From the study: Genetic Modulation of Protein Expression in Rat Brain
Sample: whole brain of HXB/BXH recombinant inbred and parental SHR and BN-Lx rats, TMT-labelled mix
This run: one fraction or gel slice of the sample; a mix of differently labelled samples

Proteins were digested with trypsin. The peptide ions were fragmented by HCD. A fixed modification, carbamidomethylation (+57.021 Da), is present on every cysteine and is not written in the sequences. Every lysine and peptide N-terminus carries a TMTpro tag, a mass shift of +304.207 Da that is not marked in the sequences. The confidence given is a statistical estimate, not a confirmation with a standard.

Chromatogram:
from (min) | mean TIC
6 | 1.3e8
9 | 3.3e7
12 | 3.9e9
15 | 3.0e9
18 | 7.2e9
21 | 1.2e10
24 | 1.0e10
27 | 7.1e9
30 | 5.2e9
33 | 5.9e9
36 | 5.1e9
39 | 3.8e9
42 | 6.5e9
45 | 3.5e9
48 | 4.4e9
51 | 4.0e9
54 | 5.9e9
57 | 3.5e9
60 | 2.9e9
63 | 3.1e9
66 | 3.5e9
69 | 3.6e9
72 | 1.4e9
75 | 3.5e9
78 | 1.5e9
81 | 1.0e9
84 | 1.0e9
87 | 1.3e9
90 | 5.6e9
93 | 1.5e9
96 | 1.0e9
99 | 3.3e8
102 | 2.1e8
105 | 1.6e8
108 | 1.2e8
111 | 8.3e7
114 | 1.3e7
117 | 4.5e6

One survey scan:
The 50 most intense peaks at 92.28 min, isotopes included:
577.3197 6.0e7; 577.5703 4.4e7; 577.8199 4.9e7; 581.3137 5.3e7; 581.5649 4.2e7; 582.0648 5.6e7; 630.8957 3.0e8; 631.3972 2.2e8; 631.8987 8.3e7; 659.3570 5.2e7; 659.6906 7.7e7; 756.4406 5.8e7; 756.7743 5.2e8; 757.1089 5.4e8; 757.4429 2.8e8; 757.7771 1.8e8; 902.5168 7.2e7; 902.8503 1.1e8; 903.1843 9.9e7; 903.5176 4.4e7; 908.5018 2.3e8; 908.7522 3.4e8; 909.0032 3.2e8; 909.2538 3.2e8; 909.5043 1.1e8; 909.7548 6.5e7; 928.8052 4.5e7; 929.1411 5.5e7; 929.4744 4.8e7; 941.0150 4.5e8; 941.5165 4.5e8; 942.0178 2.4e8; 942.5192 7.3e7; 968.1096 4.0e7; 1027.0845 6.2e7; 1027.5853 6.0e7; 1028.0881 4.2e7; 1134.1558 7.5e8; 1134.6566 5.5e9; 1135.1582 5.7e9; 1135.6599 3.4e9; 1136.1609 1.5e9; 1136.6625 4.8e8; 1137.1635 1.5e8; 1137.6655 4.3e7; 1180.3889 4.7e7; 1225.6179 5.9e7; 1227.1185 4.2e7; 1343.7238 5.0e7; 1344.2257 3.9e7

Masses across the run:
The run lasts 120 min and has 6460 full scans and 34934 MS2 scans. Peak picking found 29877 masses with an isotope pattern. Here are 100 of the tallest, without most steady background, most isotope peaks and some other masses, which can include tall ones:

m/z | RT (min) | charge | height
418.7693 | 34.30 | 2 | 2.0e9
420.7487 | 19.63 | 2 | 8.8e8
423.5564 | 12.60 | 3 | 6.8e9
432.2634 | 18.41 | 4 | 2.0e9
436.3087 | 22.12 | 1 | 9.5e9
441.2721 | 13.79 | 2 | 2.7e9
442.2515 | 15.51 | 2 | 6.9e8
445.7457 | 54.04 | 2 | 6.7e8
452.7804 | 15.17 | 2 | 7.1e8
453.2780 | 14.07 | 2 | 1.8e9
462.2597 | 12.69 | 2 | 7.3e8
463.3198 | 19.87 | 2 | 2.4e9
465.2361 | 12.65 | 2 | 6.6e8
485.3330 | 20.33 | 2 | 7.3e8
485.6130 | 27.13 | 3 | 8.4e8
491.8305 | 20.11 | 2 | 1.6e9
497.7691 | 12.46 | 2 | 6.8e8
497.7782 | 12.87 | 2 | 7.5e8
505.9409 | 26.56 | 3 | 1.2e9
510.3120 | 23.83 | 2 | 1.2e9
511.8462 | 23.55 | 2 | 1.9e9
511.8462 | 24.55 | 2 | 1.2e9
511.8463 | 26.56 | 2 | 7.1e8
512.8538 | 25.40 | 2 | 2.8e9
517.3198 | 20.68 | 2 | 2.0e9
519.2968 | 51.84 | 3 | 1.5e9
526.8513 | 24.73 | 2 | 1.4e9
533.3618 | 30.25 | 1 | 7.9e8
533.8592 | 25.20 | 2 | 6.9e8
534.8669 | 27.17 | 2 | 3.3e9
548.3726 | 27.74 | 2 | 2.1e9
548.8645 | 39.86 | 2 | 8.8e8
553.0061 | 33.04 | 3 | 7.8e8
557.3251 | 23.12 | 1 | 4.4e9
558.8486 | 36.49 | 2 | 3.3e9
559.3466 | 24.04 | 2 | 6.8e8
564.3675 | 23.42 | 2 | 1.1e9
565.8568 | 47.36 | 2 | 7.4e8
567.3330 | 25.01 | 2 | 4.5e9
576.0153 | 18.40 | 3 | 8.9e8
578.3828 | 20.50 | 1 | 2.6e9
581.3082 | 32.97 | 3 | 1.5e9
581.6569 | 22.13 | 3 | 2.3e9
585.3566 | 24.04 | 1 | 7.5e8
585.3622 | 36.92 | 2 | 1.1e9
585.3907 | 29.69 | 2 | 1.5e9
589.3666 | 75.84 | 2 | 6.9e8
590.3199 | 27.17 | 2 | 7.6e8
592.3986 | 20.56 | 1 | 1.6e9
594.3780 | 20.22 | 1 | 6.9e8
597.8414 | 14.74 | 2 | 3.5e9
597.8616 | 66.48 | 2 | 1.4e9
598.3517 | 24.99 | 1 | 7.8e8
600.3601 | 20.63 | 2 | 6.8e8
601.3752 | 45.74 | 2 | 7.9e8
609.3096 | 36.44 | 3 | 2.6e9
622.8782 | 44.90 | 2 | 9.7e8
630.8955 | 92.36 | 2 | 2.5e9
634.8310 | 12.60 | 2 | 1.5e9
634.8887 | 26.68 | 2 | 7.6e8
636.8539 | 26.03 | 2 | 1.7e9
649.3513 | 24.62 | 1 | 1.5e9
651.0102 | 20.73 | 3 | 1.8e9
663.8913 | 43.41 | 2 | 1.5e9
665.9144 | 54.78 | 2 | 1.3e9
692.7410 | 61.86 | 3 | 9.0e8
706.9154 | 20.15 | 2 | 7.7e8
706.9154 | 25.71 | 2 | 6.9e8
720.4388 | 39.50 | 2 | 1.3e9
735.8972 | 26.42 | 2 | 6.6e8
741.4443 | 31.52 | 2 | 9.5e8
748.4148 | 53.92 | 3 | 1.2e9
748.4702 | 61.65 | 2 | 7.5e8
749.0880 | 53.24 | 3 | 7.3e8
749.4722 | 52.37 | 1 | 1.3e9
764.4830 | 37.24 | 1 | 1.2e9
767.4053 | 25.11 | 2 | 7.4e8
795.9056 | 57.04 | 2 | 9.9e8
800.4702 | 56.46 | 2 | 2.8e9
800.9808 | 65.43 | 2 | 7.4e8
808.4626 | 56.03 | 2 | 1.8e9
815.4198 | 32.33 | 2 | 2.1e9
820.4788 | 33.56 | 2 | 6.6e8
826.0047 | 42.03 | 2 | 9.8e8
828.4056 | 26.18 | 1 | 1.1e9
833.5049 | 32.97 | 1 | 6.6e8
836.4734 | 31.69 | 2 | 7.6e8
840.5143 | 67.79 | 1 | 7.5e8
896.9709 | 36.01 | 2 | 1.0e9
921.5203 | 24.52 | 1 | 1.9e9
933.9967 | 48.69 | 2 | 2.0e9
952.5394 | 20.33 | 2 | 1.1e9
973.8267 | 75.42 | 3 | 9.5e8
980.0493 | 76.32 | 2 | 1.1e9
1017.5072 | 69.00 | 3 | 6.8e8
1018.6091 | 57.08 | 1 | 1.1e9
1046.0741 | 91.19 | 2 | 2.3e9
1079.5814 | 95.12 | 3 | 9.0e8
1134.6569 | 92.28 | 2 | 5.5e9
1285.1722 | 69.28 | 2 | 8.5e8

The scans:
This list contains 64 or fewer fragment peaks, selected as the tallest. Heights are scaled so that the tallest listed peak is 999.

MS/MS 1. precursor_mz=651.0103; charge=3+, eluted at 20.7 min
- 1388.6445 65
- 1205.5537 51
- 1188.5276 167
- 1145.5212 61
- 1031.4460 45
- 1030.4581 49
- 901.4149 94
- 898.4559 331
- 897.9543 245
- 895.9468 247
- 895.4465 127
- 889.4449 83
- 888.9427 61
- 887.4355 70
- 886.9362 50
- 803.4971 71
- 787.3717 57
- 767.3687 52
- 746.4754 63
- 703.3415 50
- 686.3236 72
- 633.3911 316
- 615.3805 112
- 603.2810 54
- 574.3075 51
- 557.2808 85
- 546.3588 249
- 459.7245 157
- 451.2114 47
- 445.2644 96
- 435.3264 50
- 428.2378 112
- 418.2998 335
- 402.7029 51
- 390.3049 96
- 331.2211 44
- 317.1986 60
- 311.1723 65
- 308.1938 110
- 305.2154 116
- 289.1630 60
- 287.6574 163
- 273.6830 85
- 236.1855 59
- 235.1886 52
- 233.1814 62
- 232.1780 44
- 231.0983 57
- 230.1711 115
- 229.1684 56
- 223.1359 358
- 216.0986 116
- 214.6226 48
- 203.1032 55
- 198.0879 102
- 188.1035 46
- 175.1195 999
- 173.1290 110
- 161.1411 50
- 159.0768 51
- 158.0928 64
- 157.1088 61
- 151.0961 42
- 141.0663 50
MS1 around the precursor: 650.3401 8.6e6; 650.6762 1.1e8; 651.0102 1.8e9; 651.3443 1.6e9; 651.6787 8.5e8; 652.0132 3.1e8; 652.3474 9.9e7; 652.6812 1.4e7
Identified fragments: int. GT-H2O (141.0663); y1-H2O (157.1088); y1-NH3 (158.0928); int. GT (159.0768); y1 (175.1195); int. QS-CO (188.1035); int. QS-H2O (198.0879); int. TE-CO (203.1032); y3-NH3²⁺ (214.6226); int. QS (216.0986); y3²⁺ (223.1359); int. TE (231.0983); y4²⁺ (287.6574); intact tag (305.2154); y2 (331.2211); a1 (390.3049); y6²⁺ (402.7029); b1 (418.2998); y3-NH3 (428.2378); y3 (445.2644); y7-NH3²⁺ (451.2114); y7²⁺ (459.7245); b2 (546.3588); y4-NH3 (557.2808); y4 (574.3075); y10²⁺ (603.2810); b3-H2O (615.3805); b3 (633.3911); y5-NH3 (686.3236); b4 (746.4754); y13²⁺ (767.3687); y6-NH3 (787.3717); b5 (803.4971); y7-NH3 (901.4149); y8-NH3 (1030.4581); y10-NH3 (1188.5276); y10 (1205.5537); y12-NH3 (1388.6445)
First choice: LQSIGTENTEENRR
Match confidence: almost certain, 99%
Protein: Fructose-bisphosphate aldolase A (Aldoa, P05065)

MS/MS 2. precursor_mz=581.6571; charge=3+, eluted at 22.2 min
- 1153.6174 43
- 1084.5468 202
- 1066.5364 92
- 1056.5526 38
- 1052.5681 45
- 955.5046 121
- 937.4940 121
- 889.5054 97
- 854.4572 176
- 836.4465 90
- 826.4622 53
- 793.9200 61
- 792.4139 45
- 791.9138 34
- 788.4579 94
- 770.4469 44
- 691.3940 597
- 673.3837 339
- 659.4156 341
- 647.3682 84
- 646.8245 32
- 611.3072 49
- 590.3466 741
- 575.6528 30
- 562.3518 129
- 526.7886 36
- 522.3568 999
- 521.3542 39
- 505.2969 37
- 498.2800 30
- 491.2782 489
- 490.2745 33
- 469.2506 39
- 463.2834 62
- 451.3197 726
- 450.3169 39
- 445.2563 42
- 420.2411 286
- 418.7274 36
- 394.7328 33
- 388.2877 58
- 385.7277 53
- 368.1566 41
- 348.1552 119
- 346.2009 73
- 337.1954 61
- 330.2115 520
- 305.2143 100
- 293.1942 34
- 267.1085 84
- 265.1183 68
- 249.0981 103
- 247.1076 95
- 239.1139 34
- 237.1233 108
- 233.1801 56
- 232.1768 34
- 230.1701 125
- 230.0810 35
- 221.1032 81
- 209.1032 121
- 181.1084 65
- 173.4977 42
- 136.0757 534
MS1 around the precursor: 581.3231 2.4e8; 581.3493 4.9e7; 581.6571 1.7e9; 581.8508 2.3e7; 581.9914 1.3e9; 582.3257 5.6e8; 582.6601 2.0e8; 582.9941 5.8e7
Identified fragments: immonium Y (136.0757); int. HA-CO (181.1084); int. HA (209.1032); int. TY-CO (237.1233); int. EH-CO (239.1139); int. TY-H2O (247.1076); int. EH-H2O (249.0981); int. TY (265.1183); int. EH (267.1085); intact tag (305.2143); y3²⁺ (330.2115); int. TEH (368.1566); y4-H2O²⁺ (385.7277); y4²⁺ (394.7328); b1 (420.2411); y5²⁺ (445.2563); y1 (451.3197); a2 (463.2834); b2 (491.2782); y2 (522.3568); y6²⁺ (526.7886); a3 (562.3518); precursor-H2O³⁺ (575.6528); b3 (590.3466); b8²⁺ (611.3072); b9²⁺ (646.8245); y3 (659.4156); b4-H2O (673.3837); b4 (691.3940); y4-H2O (770.4469); y4 (788.4579); a5 (826.4622); b5-H2O (836.4465); b5 (854.4572); y5 (889.5054); b6-H2O (937.4940); b6 (955.5046); y6 (1052.5681); a7 (1056.5526); b7-H2O (1066.5364); b7 (1084.5468); y7 (1153.6174)
First choice: DAVTYTEHAK
Match confidence: almost certain, 99%
Protein: Histone H4 (H4c2, P62804)

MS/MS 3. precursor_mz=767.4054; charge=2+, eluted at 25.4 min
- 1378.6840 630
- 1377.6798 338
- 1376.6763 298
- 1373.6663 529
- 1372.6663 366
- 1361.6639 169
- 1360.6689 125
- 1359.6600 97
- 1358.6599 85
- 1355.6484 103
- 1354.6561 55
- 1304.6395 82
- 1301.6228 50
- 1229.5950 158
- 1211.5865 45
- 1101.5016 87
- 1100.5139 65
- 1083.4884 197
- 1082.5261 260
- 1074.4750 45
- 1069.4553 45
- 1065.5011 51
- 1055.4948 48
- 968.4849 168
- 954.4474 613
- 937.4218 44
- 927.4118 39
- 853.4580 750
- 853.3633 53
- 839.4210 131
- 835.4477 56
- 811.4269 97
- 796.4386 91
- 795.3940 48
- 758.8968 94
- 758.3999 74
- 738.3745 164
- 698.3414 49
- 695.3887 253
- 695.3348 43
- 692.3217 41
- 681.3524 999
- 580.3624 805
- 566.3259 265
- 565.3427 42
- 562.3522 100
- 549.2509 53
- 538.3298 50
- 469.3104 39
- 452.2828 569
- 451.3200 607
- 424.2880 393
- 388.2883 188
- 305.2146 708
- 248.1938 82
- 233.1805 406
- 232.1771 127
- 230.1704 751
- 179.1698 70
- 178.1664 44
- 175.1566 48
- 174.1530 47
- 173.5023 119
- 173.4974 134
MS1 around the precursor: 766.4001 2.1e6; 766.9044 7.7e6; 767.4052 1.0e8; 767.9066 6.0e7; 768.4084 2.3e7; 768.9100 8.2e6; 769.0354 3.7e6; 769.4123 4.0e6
Identified fragments: intact tag (305.2146); a1 (424.2880); y1 (451.3200); b1 (452.2828); a2 (538.3298); y2-H2O (562.3522); b2 (566.3259); y2 (580.3624); b3 (681.3524); y3 (695.3887); b4 (738.3745); precursor-H2O²⁺ (758.3999); precursor-NH3²⁺ (758.8968); y4 (796.4386); a5 (811.4269); y5-H2O (835.4477); b5 (839.4210); y5 (853.4580); b6-NH3 (937.4218); b6 (954.4474); y6 (968.4849); a7 (1055.4948); y7 (1082.5261); b7 (1083.4884)
First choice: FNDGTDEK
Match confidence: almost certain, 99%
Protein: ATP synthase F(1) complex subunit alpha, mitochondrial (Atp5f1a, P15999)

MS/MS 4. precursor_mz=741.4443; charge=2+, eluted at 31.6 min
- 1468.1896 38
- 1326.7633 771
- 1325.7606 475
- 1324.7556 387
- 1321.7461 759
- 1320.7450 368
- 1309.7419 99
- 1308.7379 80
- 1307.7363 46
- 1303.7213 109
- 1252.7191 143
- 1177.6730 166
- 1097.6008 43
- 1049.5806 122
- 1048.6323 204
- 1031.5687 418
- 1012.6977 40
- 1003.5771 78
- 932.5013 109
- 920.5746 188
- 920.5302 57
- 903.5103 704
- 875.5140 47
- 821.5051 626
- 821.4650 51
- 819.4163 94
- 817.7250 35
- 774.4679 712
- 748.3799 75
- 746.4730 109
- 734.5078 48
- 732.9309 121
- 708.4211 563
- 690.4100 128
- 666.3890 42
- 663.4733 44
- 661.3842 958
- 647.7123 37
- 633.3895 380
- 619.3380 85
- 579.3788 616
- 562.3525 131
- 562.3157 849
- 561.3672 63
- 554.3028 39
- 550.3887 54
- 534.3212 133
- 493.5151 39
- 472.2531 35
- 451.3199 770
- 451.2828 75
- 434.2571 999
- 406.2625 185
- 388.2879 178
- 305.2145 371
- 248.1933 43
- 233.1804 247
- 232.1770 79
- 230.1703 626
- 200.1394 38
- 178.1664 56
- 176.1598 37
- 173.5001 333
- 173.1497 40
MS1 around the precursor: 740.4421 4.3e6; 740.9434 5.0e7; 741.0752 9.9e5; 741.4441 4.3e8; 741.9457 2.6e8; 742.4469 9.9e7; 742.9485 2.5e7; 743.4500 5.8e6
Identified fragments: intact tag (305.2145); a1 (406.2625); b1 (434.2571); y1 (451.3199); a2 (534.3212); y2-H2O (561.3672); b2 (562.3157); y2-NH3 (562.3525); y2 (579.3788); a3 (633.3895); b3 (661.3842); y3-H2O (690.4100); y3 (708.4211); precursor-NH3²⁺ (732.9309); a4 (746.4730); b4 (774.4679); y4 (821.5051); a5 (875.5140); b5 (903.5103); y5 (920.5746); a6 (1003.5771); b6 (1031.5687); y6 (1048.6323)
First choice: EQVLEQK
Match confidence: almost certain, 99%
Protein: Microtubule-associated protein 1A (Map1a, P34926)

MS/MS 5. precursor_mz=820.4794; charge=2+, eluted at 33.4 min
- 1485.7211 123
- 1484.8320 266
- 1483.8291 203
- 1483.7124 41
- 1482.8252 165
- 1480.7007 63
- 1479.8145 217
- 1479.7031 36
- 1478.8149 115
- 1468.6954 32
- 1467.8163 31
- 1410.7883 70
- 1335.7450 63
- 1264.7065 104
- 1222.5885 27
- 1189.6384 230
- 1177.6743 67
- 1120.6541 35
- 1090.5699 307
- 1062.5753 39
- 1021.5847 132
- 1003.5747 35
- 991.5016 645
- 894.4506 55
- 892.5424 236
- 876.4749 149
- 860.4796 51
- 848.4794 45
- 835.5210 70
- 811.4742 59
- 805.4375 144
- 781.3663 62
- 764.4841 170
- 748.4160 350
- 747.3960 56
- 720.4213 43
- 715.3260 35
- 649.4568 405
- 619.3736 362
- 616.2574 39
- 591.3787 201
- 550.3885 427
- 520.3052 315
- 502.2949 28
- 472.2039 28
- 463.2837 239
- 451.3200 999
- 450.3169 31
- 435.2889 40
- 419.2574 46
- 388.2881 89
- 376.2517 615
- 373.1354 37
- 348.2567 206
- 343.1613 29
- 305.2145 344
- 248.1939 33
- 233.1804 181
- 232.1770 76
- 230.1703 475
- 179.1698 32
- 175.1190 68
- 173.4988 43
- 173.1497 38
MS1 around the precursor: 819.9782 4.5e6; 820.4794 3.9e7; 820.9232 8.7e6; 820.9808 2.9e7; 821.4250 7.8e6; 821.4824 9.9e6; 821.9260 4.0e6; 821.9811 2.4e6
Identified fragments: intact tag (305.2145); int. GVEG (343.1613); a1 (348.2567); int. EGAD (373.1354); b1 (376.2517); a2 (435.2889); y1 (451.3200); b2 (463.2837); b3-H2O (502.2949); b3 (520.3052); y2 (550.3885); a4 (591.3787); b4 (619.3736); y3 (649.4568); a5 (720.4213); b5 (748.4160); y4 (764.4841); b6 (805.4375); precursor-H2O²⁺ (811.4742); y5 (835.5210); a7 (848.4794); b7 (876.4749); y6 (892.5424); b8 (991.5016); y7-H2O (1003.5747); y7 (1021.5847); a9 (1062.5753); b9 (1090.5699); y8 (1120.6541); y9 (1177.6743); b10 (1189.6384); y10 (1264.7065)
First choice: ASGVEGADVVK
Match confidence: almost certain, 99%
Protein: Hexokinase-1 (Hk1, P05708)

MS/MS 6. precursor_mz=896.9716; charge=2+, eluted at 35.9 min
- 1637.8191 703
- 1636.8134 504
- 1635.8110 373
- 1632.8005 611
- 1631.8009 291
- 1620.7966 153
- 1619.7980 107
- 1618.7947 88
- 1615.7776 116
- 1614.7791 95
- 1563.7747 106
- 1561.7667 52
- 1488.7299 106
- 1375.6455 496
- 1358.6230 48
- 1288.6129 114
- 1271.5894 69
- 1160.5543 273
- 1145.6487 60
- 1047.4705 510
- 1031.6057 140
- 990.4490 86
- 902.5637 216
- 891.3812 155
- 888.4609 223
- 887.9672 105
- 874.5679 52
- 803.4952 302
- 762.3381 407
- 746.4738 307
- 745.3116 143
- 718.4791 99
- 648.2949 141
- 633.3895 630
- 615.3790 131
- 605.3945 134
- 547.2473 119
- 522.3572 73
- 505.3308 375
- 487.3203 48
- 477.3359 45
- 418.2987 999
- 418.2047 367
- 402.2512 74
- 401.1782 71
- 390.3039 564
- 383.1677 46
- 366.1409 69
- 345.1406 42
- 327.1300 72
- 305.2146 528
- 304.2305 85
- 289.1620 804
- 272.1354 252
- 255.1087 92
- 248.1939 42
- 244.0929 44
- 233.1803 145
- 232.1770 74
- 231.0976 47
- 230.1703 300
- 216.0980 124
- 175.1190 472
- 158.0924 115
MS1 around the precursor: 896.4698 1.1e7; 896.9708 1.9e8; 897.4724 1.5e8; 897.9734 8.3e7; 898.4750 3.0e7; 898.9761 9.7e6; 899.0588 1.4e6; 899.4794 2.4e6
Identified fragments: y1-NH3 (158.0924); y1 (175.1190); int. SQ (216.0980); int. TE (231.0976); int. EN (244.0929); y2-NH3 (272.1354); y2 (289.1620); intact tag (305.2146); int. ENT-H2O (327.1300); int. ENT (345.1406); a1 (390.3039); y3-NH3 (401.1782); y3 (418.2047); b1 (418.2987); a2 (477.3359); b2-H2O (487.3203); b2 (505.3308); y4 (547.2473); a3 (605.3945); b3-H2O (615.3790); b3 (633.3895); y5 (648.2949); a4 (718.4791); y6-NH3 (745.3116); b4 (746.4738); y6 (762.3381); b5 (803.4952); a6 (874.5679); precursor-H2O²⁺ (887.9672); precursor-NH3²⁺ (888.4609); y7 (891.3812); b6 (902.5637); y8 (990.4490); b7 (1031.6057); y9 (1047.4705); b8 (1145.6487); y10 (1160.5543); y11-NH3 (1271.5894); y11 (1288.6129); y12-NH3 (1358.6230); y12 (1375.6455)
First choice: LSQIGVENTEENR
Match confidence: almost certain, 99%
Protein: Fructose-bisphosphate aldolase C (Aldoc, P09117)

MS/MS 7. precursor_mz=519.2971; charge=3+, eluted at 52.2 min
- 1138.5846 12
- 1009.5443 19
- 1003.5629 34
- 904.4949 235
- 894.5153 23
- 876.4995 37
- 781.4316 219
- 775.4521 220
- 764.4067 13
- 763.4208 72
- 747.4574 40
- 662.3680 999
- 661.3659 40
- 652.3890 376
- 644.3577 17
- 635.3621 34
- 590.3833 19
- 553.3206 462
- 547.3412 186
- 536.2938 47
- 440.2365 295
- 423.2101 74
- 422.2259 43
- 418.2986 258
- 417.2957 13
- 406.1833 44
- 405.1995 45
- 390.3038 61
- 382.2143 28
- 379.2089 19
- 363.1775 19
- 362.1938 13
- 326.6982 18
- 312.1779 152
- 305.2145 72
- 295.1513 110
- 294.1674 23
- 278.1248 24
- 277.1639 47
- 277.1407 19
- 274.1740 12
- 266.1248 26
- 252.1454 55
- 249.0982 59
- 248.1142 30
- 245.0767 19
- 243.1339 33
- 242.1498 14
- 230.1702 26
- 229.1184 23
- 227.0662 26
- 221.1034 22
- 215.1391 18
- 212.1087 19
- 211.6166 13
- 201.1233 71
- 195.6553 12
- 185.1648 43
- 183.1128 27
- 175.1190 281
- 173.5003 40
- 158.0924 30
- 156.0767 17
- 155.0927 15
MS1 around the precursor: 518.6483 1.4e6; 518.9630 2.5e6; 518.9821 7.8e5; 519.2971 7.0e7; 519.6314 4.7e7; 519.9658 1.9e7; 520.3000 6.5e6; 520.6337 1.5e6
Identified fragments: y1-NH3 (158.0924); y1 (175.1190); int. DL-CO (201.1233); y3-NH3²⁺ (212.1087); int. LE-CO (215.1391); int. ED-H2O (227.0662); int. DL (229.1184); int. IQ (242.1498); int. LE (243.1339); int. ED (245.0767); int. QH (266.1248); y4²⁺ (277.1639); y2-H2O (294.1674); y2-NH3 (295.1513); intact tag (305.2145); y2 (312.1779); y5²⁺ (326.6982); int. IQH (379.2089); y6-H2O²⁺ (382.2143); a1 (390.3038); b1 (418.2986); y3-H2O (422.2259); y3-NH3 (423.2101); y3 (440.2365); y4-NH3 (536.2938); b2 (547.3412); y4 (553.3206); y5-NH3 (635.3621); b3-H2O (644.3577); y5 (652.3890); b3 (662.3680); a4 (747.4574); y6-H2O (763.4208); y6-NH3 (764.4067); b4 (775.4521); y6 (781.4316); y7-H2O (876.4995); y7 (894.5153); b5 (904.4949); b6 (1003.5629); y8 (1009.5443); y9 (1138.5846)
First choice: LEDLEVIQHR
Match confidence: almost certain, 99%
Protein: Spectrin beta chain (Sptbn1, A6JQC5)

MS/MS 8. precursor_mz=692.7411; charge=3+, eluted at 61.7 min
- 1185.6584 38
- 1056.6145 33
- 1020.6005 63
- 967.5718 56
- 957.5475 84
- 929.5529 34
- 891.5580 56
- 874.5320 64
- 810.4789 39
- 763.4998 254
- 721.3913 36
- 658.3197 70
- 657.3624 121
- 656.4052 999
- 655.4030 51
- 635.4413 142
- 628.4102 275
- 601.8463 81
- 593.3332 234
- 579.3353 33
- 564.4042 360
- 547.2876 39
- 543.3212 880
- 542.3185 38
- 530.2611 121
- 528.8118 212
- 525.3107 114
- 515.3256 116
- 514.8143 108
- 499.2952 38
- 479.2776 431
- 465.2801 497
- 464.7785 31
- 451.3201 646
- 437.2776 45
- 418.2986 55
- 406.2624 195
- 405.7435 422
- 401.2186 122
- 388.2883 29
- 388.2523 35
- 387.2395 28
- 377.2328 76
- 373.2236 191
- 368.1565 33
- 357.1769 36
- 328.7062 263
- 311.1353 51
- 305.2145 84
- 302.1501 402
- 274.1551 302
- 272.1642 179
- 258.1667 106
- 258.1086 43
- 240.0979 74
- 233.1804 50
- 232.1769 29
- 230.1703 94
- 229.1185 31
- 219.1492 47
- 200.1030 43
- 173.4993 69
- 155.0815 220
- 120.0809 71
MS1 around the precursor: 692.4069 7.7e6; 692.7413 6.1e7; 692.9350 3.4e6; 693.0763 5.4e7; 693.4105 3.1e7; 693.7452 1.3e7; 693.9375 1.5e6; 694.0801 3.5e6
Identified fragments: immonium F (120.0809); int. PG (155.0815); int. QA (200.1030); int. VE (229.1185); int. EQ-H2O (240.0979); int. EQ (258.1086); b2²⁺ (272.1642); int. PGF (302.1501); intact tag (305.2145); b3²⁺ (328.7062); int. VEQ (357.1769); b4²⁺ (377.2328); int. PGFV (401.2186); b5²⁺ (405.7435); b1 (406.2624); y1 (451.3201); b6²⁺ (479.2776); a2 (515.3256); b2-H2O (525.3107); b7²⁺ (528.8118); int. PGFVE (530.2611); b2 (543.3212); y2 (564.4042); b8²⁺ (593.3332); a3 (628.4102); y3 (635.4413); b3 (656.4052); b9²⁺ (657.3624); int. PGFVEQ (658.3197); b11²⁺ (721.3913); y5 (763.4998); b5 (810.4789); y6-NH3 (874.5320); y6 (891.5580); a6 (929.5529); b6 (957.5475); y7 (1020.6005); b7 (1056.6145); b8 (1185.6584)
First choice: THLPGFVEQAGALK
Match confidence: almost certain, 99%
Protein: Peroxiredoxin-5, mitochondrial (Prdx5, Q9R063)

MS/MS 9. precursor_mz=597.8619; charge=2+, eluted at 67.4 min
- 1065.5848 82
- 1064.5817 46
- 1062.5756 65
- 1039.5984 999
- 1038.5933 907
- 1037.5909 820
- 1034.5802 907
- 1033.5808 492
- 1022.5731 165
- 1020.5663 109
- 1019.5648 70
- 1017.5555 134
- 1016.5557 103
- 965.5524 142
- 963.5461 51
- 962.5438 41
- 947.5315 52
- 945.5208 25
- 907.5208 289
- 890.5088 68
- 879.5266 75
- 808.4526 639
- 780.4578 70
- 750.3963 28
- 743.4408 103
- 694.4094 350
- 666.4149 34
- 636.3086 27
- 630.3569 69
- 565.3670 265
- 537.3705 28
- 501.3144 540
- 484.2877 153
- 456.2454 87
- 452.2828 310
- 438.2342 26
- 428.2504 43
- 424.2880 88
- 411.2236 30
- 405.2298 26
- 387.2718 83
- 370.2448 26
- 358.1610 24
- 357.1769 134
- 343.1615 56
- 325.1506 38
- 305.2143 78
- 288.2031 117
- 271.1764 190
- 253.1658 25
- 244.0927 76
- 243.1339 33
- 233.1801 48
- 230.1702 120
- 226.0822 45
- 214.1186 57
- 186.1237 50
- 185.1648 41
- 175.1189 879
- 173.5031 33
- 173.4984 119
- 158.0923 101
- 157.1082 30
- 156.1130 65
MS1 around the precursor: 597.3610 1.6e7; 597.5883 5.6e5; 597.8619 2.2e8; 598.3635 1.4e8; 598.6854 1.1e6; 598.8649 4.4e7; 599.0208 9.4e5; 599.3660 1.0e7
Identified fragments: y1-H2O (157.1082); y1-NH3 (158.0923); y1 (175.1189); y2-NH3 (271.1764); y2 (288.2031); intact tag (305.2143); int. QDV (343.1615); int. LQD (357.1769); y3-NH3 (370.2448); y3 (387.2718); a1 (424.2880); b1 (452.2828); int. LQDV (456.2454); y4-H2O (484.2877); a2 (537.3705); b2 (565.3670); y5 (630.3569); y6 (743.4408); a4 (780.4578); b4 (808.4526); a5 (879.5266); b5 (907.5208)
First choice: FLQDVIR
Match confidence: highly likely, 90%
Protein: Zinc finger, DBF-type containing 2 (Zdbf2, D4A582)

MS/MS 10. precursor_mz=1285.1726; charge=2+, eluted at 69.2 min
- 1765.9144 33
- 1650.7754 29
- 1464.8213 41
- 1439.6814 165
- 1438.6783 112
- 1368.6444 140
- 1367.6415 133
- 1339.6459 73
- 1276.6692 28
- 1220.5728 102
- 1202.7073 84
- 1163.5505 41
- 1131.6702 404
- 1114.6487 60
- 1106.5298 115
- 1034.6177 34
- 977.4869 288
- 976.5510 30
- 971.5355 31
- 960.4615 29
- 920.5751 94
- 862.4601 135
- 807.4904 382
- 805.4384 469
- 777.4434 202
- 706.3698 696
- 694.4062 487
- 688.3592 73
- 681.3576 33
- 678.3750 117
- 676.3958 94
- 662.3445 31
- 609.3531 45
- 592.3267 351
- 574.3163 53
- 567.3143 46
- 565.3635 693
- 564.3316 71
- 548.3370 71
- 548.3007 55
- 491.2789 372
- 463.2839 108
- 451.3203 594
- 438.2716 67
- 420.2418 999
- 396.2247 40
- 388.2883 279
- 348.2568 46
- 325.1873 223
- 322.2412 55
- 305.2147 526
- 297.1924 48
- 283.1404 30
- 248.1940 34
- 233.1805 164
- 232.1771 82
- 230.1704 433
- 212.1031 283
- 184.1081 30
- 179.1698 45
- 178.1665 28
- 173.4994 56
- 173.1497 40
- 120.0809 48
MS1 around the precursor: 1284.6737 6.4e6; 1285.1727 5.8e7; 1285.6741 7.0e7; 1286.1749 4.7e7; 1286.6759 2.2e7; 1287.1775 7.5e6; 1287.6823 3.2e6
Identified fragments: immonium F (120.0809); int. PN-CO (184.1081); int. PN (212.1031); int. APN (283.1404); intact tag (305.2147); int. PNI (325.1873); int. APNI (396.2247); b1 (420.2418); int. PNIL (438.2716); y1 (451.3203); a2 (463.2839); b2 (491.2789); y2-NH3 (548.3370); a3 (564.3316); y2 (565.3635); int. PNILE (567.3143); b3-H2O (574.3163); b3 (592.3267); y3-H2O (676.3958); a4 (678.3750); int. PNILEN (681.3576); b4-H2O (688.3592); y3 (694.4062); b4 (706.3698); a5 (777.4434); b5 (805.4384); y4 (807.4904); b6 (862.4601); y5 (920.5751); b7-NH3 (960.4615); b7 (977.4869); y6 (1034.6177); b8 (1106.5298); y7-NH3 (1114.6487); y7 (1131.6702); b9 (1163.5505); y8 (1202.7073); b10 (1220.5728); precursor-NH3²⁺ (1276.6692); a11 (1339.6459); b11 (1367.6415); b11 M+1 (1368.6444); b12 (1438.6783); b12 M+1 (1439.6814)
First choice: DATNVGDEGGFAPNILENK
Match confidence: almost certain, 99%
Protein: Alpha-enolase (Eno1, P04764)

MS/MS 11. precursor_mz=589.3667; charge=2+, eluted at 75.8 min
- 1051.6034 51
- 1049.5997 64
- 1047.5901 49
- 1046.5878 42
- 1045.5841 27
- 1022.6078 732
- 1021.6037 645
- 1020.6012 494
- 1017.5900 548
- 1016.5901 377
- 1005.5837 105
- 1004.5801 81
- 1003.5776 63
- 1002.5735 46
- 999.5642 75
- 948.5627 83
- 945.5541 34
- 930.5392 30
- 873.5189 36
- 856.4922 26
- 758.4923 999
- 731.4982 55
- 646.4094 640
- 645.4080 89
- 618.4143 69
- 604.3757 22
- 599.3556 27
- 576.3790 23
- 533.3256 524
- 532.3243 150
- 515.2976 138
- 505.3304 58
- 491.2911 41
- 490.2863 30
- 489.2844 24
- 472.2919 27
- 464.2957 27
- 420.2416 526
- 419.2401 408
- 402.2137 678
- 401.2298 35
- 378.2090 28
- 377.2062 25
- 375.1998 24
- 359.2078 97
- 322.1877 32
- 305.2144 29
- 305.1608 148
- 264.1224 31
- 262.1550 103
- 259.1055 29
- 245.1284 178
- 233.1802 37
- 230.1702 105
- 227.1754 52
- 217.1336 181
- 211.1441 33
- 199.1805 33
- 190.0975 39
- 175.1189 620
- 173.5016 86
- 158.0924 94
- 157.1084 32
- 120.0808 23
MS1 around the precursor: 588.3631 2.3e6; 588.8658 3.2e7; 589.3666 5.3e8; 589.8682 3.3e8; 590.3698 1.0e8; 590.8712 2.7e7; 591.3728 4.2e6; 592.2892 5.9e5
Identified fragments: immonium F (120.0808); y1-H2O (157.1084); y1-NH3 (158.0924); y1 (175.1189); int. II-CO (199.1805); int. LP (211.1441); int. PF-CO (217.1336); int. II (227.1754); int. PF (245.1284); y2-NH3 (305.1608); intact tag (305.2144); y2 (322.1877); y3-H2O (401.2298); y3-NH3 (402.2137); y3 (419.2401); b1 (420.2416); a2 (505.3304); y4-NH3 (515.2976); y4 (532.3243); b2 (533.3256); a3 (618.4143); y5 (645.4080); b3 (646.4094); y6 (758.4923)
First choice: DIILPFR
Match confidence: almost certain, 99%
Protein: AP-2 complex subunit mu (Ap2m1, P84092)

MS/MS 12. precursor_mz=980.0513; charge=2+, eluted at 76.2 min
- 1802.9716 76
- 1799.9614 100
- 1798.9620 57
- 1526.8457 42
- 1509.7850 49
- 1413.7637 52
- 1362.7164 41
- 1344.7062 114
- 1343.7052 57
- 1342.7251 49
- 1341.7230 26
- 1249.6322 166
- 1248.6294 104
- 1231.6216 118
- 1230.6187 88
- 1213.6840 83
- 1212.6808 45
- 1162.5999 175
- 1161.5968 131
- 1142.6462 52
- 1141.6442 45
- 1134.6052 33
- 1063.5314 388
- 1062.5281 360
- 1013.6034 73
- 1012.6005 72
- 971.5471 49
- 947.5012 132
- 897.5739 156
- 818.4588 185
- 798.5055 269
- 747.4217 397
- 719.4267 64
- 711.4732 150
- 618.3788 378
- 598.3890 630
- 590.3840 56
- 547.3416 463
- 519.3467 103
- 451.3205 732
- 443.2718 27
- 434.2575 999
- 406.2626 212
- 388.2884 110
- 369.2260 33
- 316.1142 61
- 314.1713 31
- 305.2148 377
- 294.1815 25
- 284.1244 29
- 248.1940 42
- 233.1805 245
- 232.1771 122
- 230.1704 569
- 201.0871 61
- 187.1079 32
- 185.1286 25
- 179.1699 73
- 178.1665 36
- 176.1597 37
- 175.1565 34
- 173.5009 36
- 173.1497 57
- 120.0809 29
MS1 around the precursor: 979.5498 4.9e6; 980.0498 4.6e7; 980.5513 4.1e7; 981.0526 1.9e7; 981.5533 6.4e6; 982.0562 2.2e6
Identified fragments: immonium F (120.0809); int. LA (185.1286); int. VS (187.1079); int. AE (201.0871); intact tag (305.2148); int. LAE (314.1713); int. AED (316.1142); a1 (406.2626); b1 (434.2575); y1 (451.3205); a2 (519.3467); b2 (547.3416); a3 (590.3840); y2 (598.3890); b3 (618.3788); y3 (711.4732); a4 (719.4267); b4 (747.4217); y4 (798.5055); b5 (818.4588); y5 (897.5739); b6 (947.5012); precursor-NH3²⁺ (971.5471); y6 (1012.6005); y6 M+1 (1013.6034); b7 (1062.5281); b7 M+1 (1063.5314); y7 (1141.6442); y7 M+1 (1142.6462); b8 (1161.5968); b8 M+1 (1162.5999); y8 (1212.6808); b9-H2O (1230.6187); b9-H2O M+1 (1231.6216); b9 (1248.6294); y9 (1341.7230); b10-H2O (1343.7052)
First choice: ELAEAEDVSIFK
Match confidence: almost certain, 99%
Protein: ATP synthase F(0) complex subunit e, mitochondrial (Atp5me, P29419)

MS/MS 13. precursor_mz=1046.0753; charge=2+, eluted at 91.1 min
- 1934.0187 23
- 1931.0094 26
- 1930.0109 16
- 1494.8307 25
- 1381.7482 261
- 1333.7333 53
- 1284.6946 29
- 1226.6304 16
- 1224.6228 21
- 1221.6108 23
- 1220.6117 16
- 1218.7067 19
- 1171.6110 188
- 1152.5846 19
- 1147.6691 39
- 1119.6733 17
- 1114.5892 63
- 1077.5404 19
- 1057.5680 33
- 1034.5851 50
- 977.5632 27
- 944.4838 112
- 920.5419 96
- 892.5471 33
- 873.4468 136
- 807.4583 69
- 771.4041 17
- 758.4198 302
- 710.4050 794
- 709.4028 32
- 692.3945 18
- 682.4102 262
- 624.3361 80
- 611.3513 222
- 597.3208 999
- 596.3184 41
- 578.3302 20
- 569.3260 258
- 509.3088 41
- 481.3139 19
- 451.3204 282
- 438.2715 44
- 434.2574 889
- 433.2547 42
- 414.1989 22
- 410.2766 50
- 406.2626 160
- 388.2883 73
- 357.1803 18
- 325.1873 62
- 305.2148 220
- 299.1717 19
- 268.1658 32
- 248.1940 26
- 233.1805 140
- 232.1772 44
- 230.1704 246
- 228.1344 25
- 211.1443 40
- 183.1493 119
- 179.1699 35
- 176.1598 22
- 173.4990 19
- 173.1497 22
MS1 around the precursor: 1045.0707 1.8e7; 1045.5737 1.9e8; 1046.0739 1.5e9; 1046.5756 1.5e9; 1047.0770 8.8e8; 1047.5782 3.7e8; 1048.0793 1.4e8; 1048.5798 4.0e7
Identified fragments: int. LP-CO (183.1493); int. LP (211.1443); int. IGG (228.1344); int. PIG (268.1658); int. GGLA (299.1717); intact tag (305.2148); int. PIGG (325.1873); a1 (406.2626); b1 (434.2574); int. PIGGL (438.2715); y1 (451.3204); int. PIGGLA (509.3088); a2 (569.3260); b2 (597.3208); y2 (611.3513); a3 (682.4102); b3-H2O (692.3945); b3 (710.4050); y3 (758.4198); b4 (807.4583); y4 (873.4468); a5 (892.5471); b5 (920.5419); y5 (944.4838); b6 (977.5632); b7 (1034.5851); y6 (1057.5680); y7 (1114.5892); a8 (1119.6733); b8 (1147.6691); y8 (1171.6110); b9 (1218.7067); y9 (1284.6946); b10 (1333.7333); y10 (1381.7482); y11 (1494.8307)
First choice: EYLPIGGLADFCK
Match confidence: almost certain, 99%
Protein: Aspartate aminotransferase, mitochondrial (Got2, P00507)

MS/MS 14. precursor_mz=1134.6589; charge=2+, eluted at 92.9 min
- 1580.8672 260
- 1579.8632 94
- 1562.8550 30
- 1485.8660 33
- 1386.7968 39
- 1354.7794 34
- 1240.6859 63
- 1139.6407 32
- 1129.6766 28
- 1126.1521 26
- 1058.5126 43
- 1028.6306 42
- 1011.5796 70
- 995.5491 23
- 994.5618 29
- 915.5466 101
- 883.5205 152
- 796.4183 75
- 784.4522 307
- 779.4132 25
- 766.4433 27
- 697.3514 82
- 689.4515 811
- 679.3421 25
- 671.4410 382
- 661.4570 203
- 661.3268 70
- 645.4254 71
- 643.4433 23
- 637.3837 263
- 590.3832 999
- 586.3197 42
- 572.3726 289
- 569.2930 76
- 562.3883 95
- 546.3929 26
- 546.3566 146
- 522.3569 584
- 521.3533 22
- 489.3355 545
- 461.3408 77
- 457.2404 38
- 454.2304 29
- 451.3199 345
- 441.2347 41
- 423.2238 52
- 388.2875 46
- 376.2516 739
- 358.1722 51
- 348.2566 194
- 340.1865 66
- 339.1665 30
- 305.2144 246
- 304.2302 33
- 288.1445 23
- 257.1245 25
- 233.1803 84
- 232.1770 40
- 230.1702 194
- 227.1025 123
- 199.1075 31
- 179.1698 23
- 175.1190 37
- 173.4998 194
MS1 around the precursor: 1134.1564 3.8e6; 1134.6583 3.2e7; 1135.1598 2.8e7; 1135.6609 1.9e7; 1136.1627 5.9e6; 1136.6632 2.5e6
Identified fragments: int. PE-CO (199.1075); int. PE (227.1025); int. QQ (257.1245); intact tag (305.2144); int. PEL (340.1865); a1 (348.2566); int. TQQ (358.1722); b1 (376.2516); int. PELT (441.2347); y1 (451.3199); int. TQQV (457.2404); a2 (461.3408); b2 (489.3355); y2 (522.3569); a3 (562.3883); int. PELTQ (569.2930); b3-H2O (572.3726); b3 (590.3832); y3 (637.3837); a4 (661.4570); b4-H2O (671.4410); b4 (689.4515); int. PELTQQ (697.3514); y4-H2O (766.4433); y4 (784.4522); y5 (883.5205); b6 (915.5466); y6-NH3 (994.5618); y6 (1011.5796); b7 (1028.6306); precursor-NH3²⁺ (1126.1521); b8 (1129.6766); y7 (1139.6407); y8 (1240.6859); y11 (1579.8632)
First choice: ALTVPELTQQVFDAK
Match confidence: almost certain, 99%
Protein: Tubulin beta-5 chain (Tubb5, P69897)

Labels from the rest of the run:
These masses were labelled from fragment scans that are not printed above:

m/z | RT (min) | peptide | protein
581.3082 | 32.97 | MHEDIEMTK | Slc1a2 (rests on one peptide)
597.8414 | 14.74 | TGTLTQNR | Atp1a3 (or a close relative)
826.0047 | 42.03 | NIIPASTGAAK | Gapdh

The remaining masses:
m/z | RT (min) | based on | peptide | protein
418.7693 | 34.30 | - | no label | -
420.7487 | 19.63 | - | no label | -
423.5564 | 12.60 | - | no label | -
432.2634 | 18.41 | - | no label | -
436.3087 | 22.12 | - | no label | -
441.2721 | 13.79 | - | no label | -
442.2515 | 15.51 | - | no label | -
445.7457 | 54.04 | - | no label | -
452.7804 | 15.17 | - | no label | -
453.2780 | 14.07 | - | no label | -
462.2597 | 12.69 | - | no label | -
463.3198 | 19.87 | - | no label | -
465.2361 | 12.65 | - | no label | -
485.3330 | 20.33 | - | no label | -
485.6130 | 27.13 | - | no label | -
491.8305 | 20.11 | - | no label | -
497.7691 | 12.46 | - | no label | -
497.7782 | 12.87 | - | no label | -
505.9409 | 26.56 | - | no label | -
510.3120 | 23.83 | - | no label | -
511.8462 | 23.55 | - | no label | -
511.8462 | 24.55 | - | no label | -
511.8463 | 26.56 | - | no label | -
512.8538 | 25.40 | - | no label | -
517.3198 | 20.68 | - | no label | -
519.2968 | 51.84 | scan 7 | LEDLEVIQHR | Sptbn1
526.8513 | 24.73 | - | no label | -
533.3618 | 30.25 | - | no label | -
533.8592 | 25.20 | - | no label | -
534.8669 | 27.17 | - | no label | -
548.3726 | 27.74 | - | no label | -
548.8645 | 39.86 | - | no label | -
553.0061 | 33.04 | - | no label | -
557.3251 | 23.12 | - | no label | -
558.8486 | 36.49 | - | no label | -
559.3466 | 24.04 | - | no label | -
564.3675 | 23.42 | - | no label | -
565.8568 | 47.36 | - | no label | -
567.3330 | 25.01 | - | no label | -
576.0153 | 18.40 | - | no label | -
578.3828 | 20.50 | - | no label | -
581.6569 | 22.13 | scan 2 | DAVTYTEHAK | H4c2
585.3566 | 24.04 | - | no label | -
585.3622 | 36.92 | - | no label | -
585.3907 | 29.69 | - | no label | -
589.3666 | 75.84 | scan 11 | DIILPFR | Ap2m1
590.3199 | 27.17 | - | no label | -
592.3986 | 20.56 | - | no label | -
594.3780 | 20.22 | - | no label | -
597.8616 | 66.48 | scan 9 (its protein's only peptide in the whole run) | FLQDVIR | Zdbf2 (rests on one peptide)
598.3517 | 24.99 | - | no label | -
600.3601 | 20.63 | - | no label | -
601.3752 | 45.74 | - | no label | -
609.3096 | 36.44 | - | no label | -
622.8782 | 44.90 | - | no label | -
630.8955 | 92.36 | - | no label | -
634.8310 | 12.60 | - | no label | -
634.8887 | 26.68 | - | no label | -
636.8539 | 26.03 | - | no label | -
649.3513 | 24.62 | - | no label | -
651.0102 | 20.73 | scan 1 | LQSIGTENTEENRR | Aldoa
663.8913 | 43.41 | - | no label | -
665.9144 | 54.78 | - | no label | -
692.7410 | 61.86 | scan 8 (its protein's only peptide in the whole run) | THLPGFVEQAGALK | Prdx5 (rests on one peptide)
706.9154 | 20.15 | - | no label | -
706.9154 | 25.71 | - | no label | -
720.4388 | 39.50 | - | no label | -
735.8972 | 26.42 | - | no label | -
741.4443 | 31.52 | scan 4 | EQVLEQK | Map1a
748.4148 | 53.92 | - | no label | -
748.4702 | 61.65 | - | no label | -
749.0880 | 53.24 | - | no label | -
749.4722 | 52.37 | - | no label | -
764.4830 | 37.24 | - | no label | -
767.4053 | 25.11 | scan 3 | FNDGTDEK | Atp5f1a
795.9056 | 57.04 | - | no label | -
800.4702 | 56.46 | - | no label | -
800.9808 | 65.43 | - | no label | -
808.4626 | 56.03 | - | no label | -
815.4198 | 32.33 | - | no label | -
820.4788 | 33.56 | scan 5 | ASGVEGADVVK | Hk1
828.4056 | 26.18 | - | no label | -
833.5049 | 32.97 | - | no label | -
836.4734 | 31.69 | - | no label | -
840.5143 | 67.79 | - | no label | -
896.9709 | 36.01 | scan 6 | LSQIGVENTEENR | Aldoc
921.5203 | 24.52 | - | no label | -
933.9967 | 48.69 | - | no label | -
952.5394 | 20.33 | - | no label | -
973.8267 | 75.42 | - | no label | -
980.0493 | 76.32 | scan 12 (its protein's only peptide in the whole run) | ELAEAEDVSIFK | Atp5me (rests on one peptide)
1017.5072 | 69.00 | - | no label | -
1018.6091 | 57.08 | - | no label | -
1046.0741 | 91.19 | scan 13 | EYLPIGGLADFCK | Got2
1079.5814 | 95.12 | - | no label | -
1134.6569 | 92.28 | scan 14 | ALTVPELTQQVFDAK | Tubb5
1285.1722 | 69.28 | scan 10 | DATNVGDEGGFAPNILENK | Eno1

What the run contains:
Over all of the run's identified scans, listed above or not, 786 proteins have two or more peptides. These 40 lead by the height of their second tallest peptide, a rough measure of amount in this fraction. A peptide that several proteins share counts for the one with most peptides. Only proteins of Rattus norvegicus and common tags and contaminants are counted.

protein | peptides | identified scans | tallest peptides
ATP synthase F(1) complex subunit alpha, mitochondrial (Atp5f1a, P15999) | 4 | 213 | 7.4e8 5.7e8 1.0e7
Creatine kinase B-type (Ckb, P07335) | 5 | 337 | 5.0e8 4.8e8 4.4e8
Spectrin beta chain (Sptbn1, A6JQC5) | 16 | 41 | 1.5e9 4.7e8 2.1e8
Fructose-bisphosphate aldolase C (Aldoc, P09117) | 5 | 16 | 1.0e9 4.4e8 2.4e7
Hexokinase-1 (Hk1, P05708) | 3 | 6 | 6.6e8 4.1e8 2.3e6
14-3-3 protein epsilon (Ywhae, P62260) | 6 | 65 | 6.3e8 3.7e8 1.4e8
Creatine kinase U-type, mitochondrial (Ckmt1, P25809) | 3 | 164 | 5.2e8 3.6e8 0
Tubulin beta-5 chain (Tubb5, P69897) | 4 | 51 | 5.5e9 3.4e8 1.1e8
MICOS complex subunit MIC60 (Immt, A0A8I6A9C1) | 4 | 10 | 3.6e8 3.1e8 2.2e8
Ankyrin 2 (Ank2, A0A0G2KAS9) | 10 | 21 | 3.6e8 2.4e8 6.6e7
2-oxoglutarate dehydrogenase complex component E1 (Ogdh, Q5XI78) | 5 | 9 | 3.1e8 2.4e8 5.1e7
Dynamin-1 (Dnm1, P21575) | 8 | 17 | 2.5e8 2.2e8 9.9e7
Heat shock protein HSP 90-beta (Hsp90ab1, P34058) | 5 | 14 | 4.2e8 2.2e8 1.2e8
Plasma membrane calcium-transporting ATPase 4 (Atp2b4, Q64542) | 4 | 11 | 2.6e8 2.2e8 1.4e7
Spectrin alpha chain, non-erythrocytic 1 (Sptan1, P16086) | 17 | 41 | 5.7e8 2.1e8 1.8e8
Aspartate aminotransferase, mitochondrial (Got2, P00507) | 4 | 21 | 2.3e9 2.1e8 1.4e8
Microtubule-associated protein 2 (Map2, P15146) | 13 | 46 | 3.1e8 2.0e8 9.3e7
Carbonic anhydrase 2 (Ca2, P27139) | 3 | 9 | 2.1e8 1.9e8 1.1e8
Coronin-1A (Coro1a, Q91ZN1) | 2 | 5 | 1.8e8 1.6e8
Aconitate hydratase, mitochondrial (Aco2, Q9ER34) | 5 | 79 | 4.3e8 1.5e8 3.4e6
Dual specificity mitogen-activated protein kinase kinase 1 (Map2k1, Q01986) | 2 | 13 | 2.9e8 1.5e8
Protein disulfide-isomerase (P4hb, P04785) | 4 | 7 | 2.2e8 1.4e8 3.9e7
Microtubule-associated protein 1A (Map1a, P34926) | 11 | 27 | 9.5e8 1.3e8 1.2e8
Myc box-dependent-interacting protein 1 (Bin1, O08839) | 4 | 18 | 6.3e8 1.3e8 7.0e6
Fructose-bisphosphate aldolase A (Aldoa, P05065) | 3 | 7 | 1.8e9 1.3e8 1.3e7
Myosin-10 (Myh10, Q9JLT0) | 12 | 21 | 1.4e8 1.2e8 4.7e7
Synaptojanin-1 (Synj1, Q62910) | 5 | 18 | 1.6e8 1.2e8 9.7e7
Dihydropyrimidinase-related protein 5 (Dpysl5, Q9JHU0) | 4 | 13 | 2.8e8 1.2e8 1.9e7
RNA helicase (Ddx17, A6HSS3) | 3 | 6 | 1.5e8 1.2e8 4.3e6
Calcium-dependent secretion activator 1 (Cadps, Q62717) | 4 | 14 | 2.4e8 1.0e8 1.5e7
Histone H4 (H4c2, P62804) | 2 | 35 | 2.3e9 9.7e7
Erythrocyte membrane protein band 4.1-like 2 (Epb41l2, A0A0G2K162) | 5 | 22 | 1.2e8 9.4e7 4.4e7
Vesicle-fusing ATPase (Nsf, Q9QUL6) | 7 | 42 | 2.0e8 9.3e7 7.1e7
Nucleolin (Ncl, P13383) | 2 | 5 | 9.4e7 9.3e7
Plectin (Plec, P30427) | 12 | 28 | 1.1e8 9.2e7 5.3e7
Serine/threonine-protein phosphatase 2A 55 kDa regulatory subunit B alpha isoform (Ppp2r2a, P36876) | 2 | 7 | 1.7e8 9.1e7
Calreticulin (Calr, P18418) | 2 | 11 | 2.2e8 9.0e7
Glyceraldehyde-3-phosphate dehydrogenase (Gapdh, P04797) | 4 | 21 | 9.8e8 8.7e7 6.3e6
Heterogeneous nuclear ribonucleoprotein U-like 2 (Hnrnpul2, D4ABT8) | 6 | 11 | 1.9e8 8.7e7 7.2e7
Sodium/potassium-transporting ATPase subunit alpha-3 (Atp1a3, P06687) | 5 | 26 | 3.5e9 8.3e7 4.5e7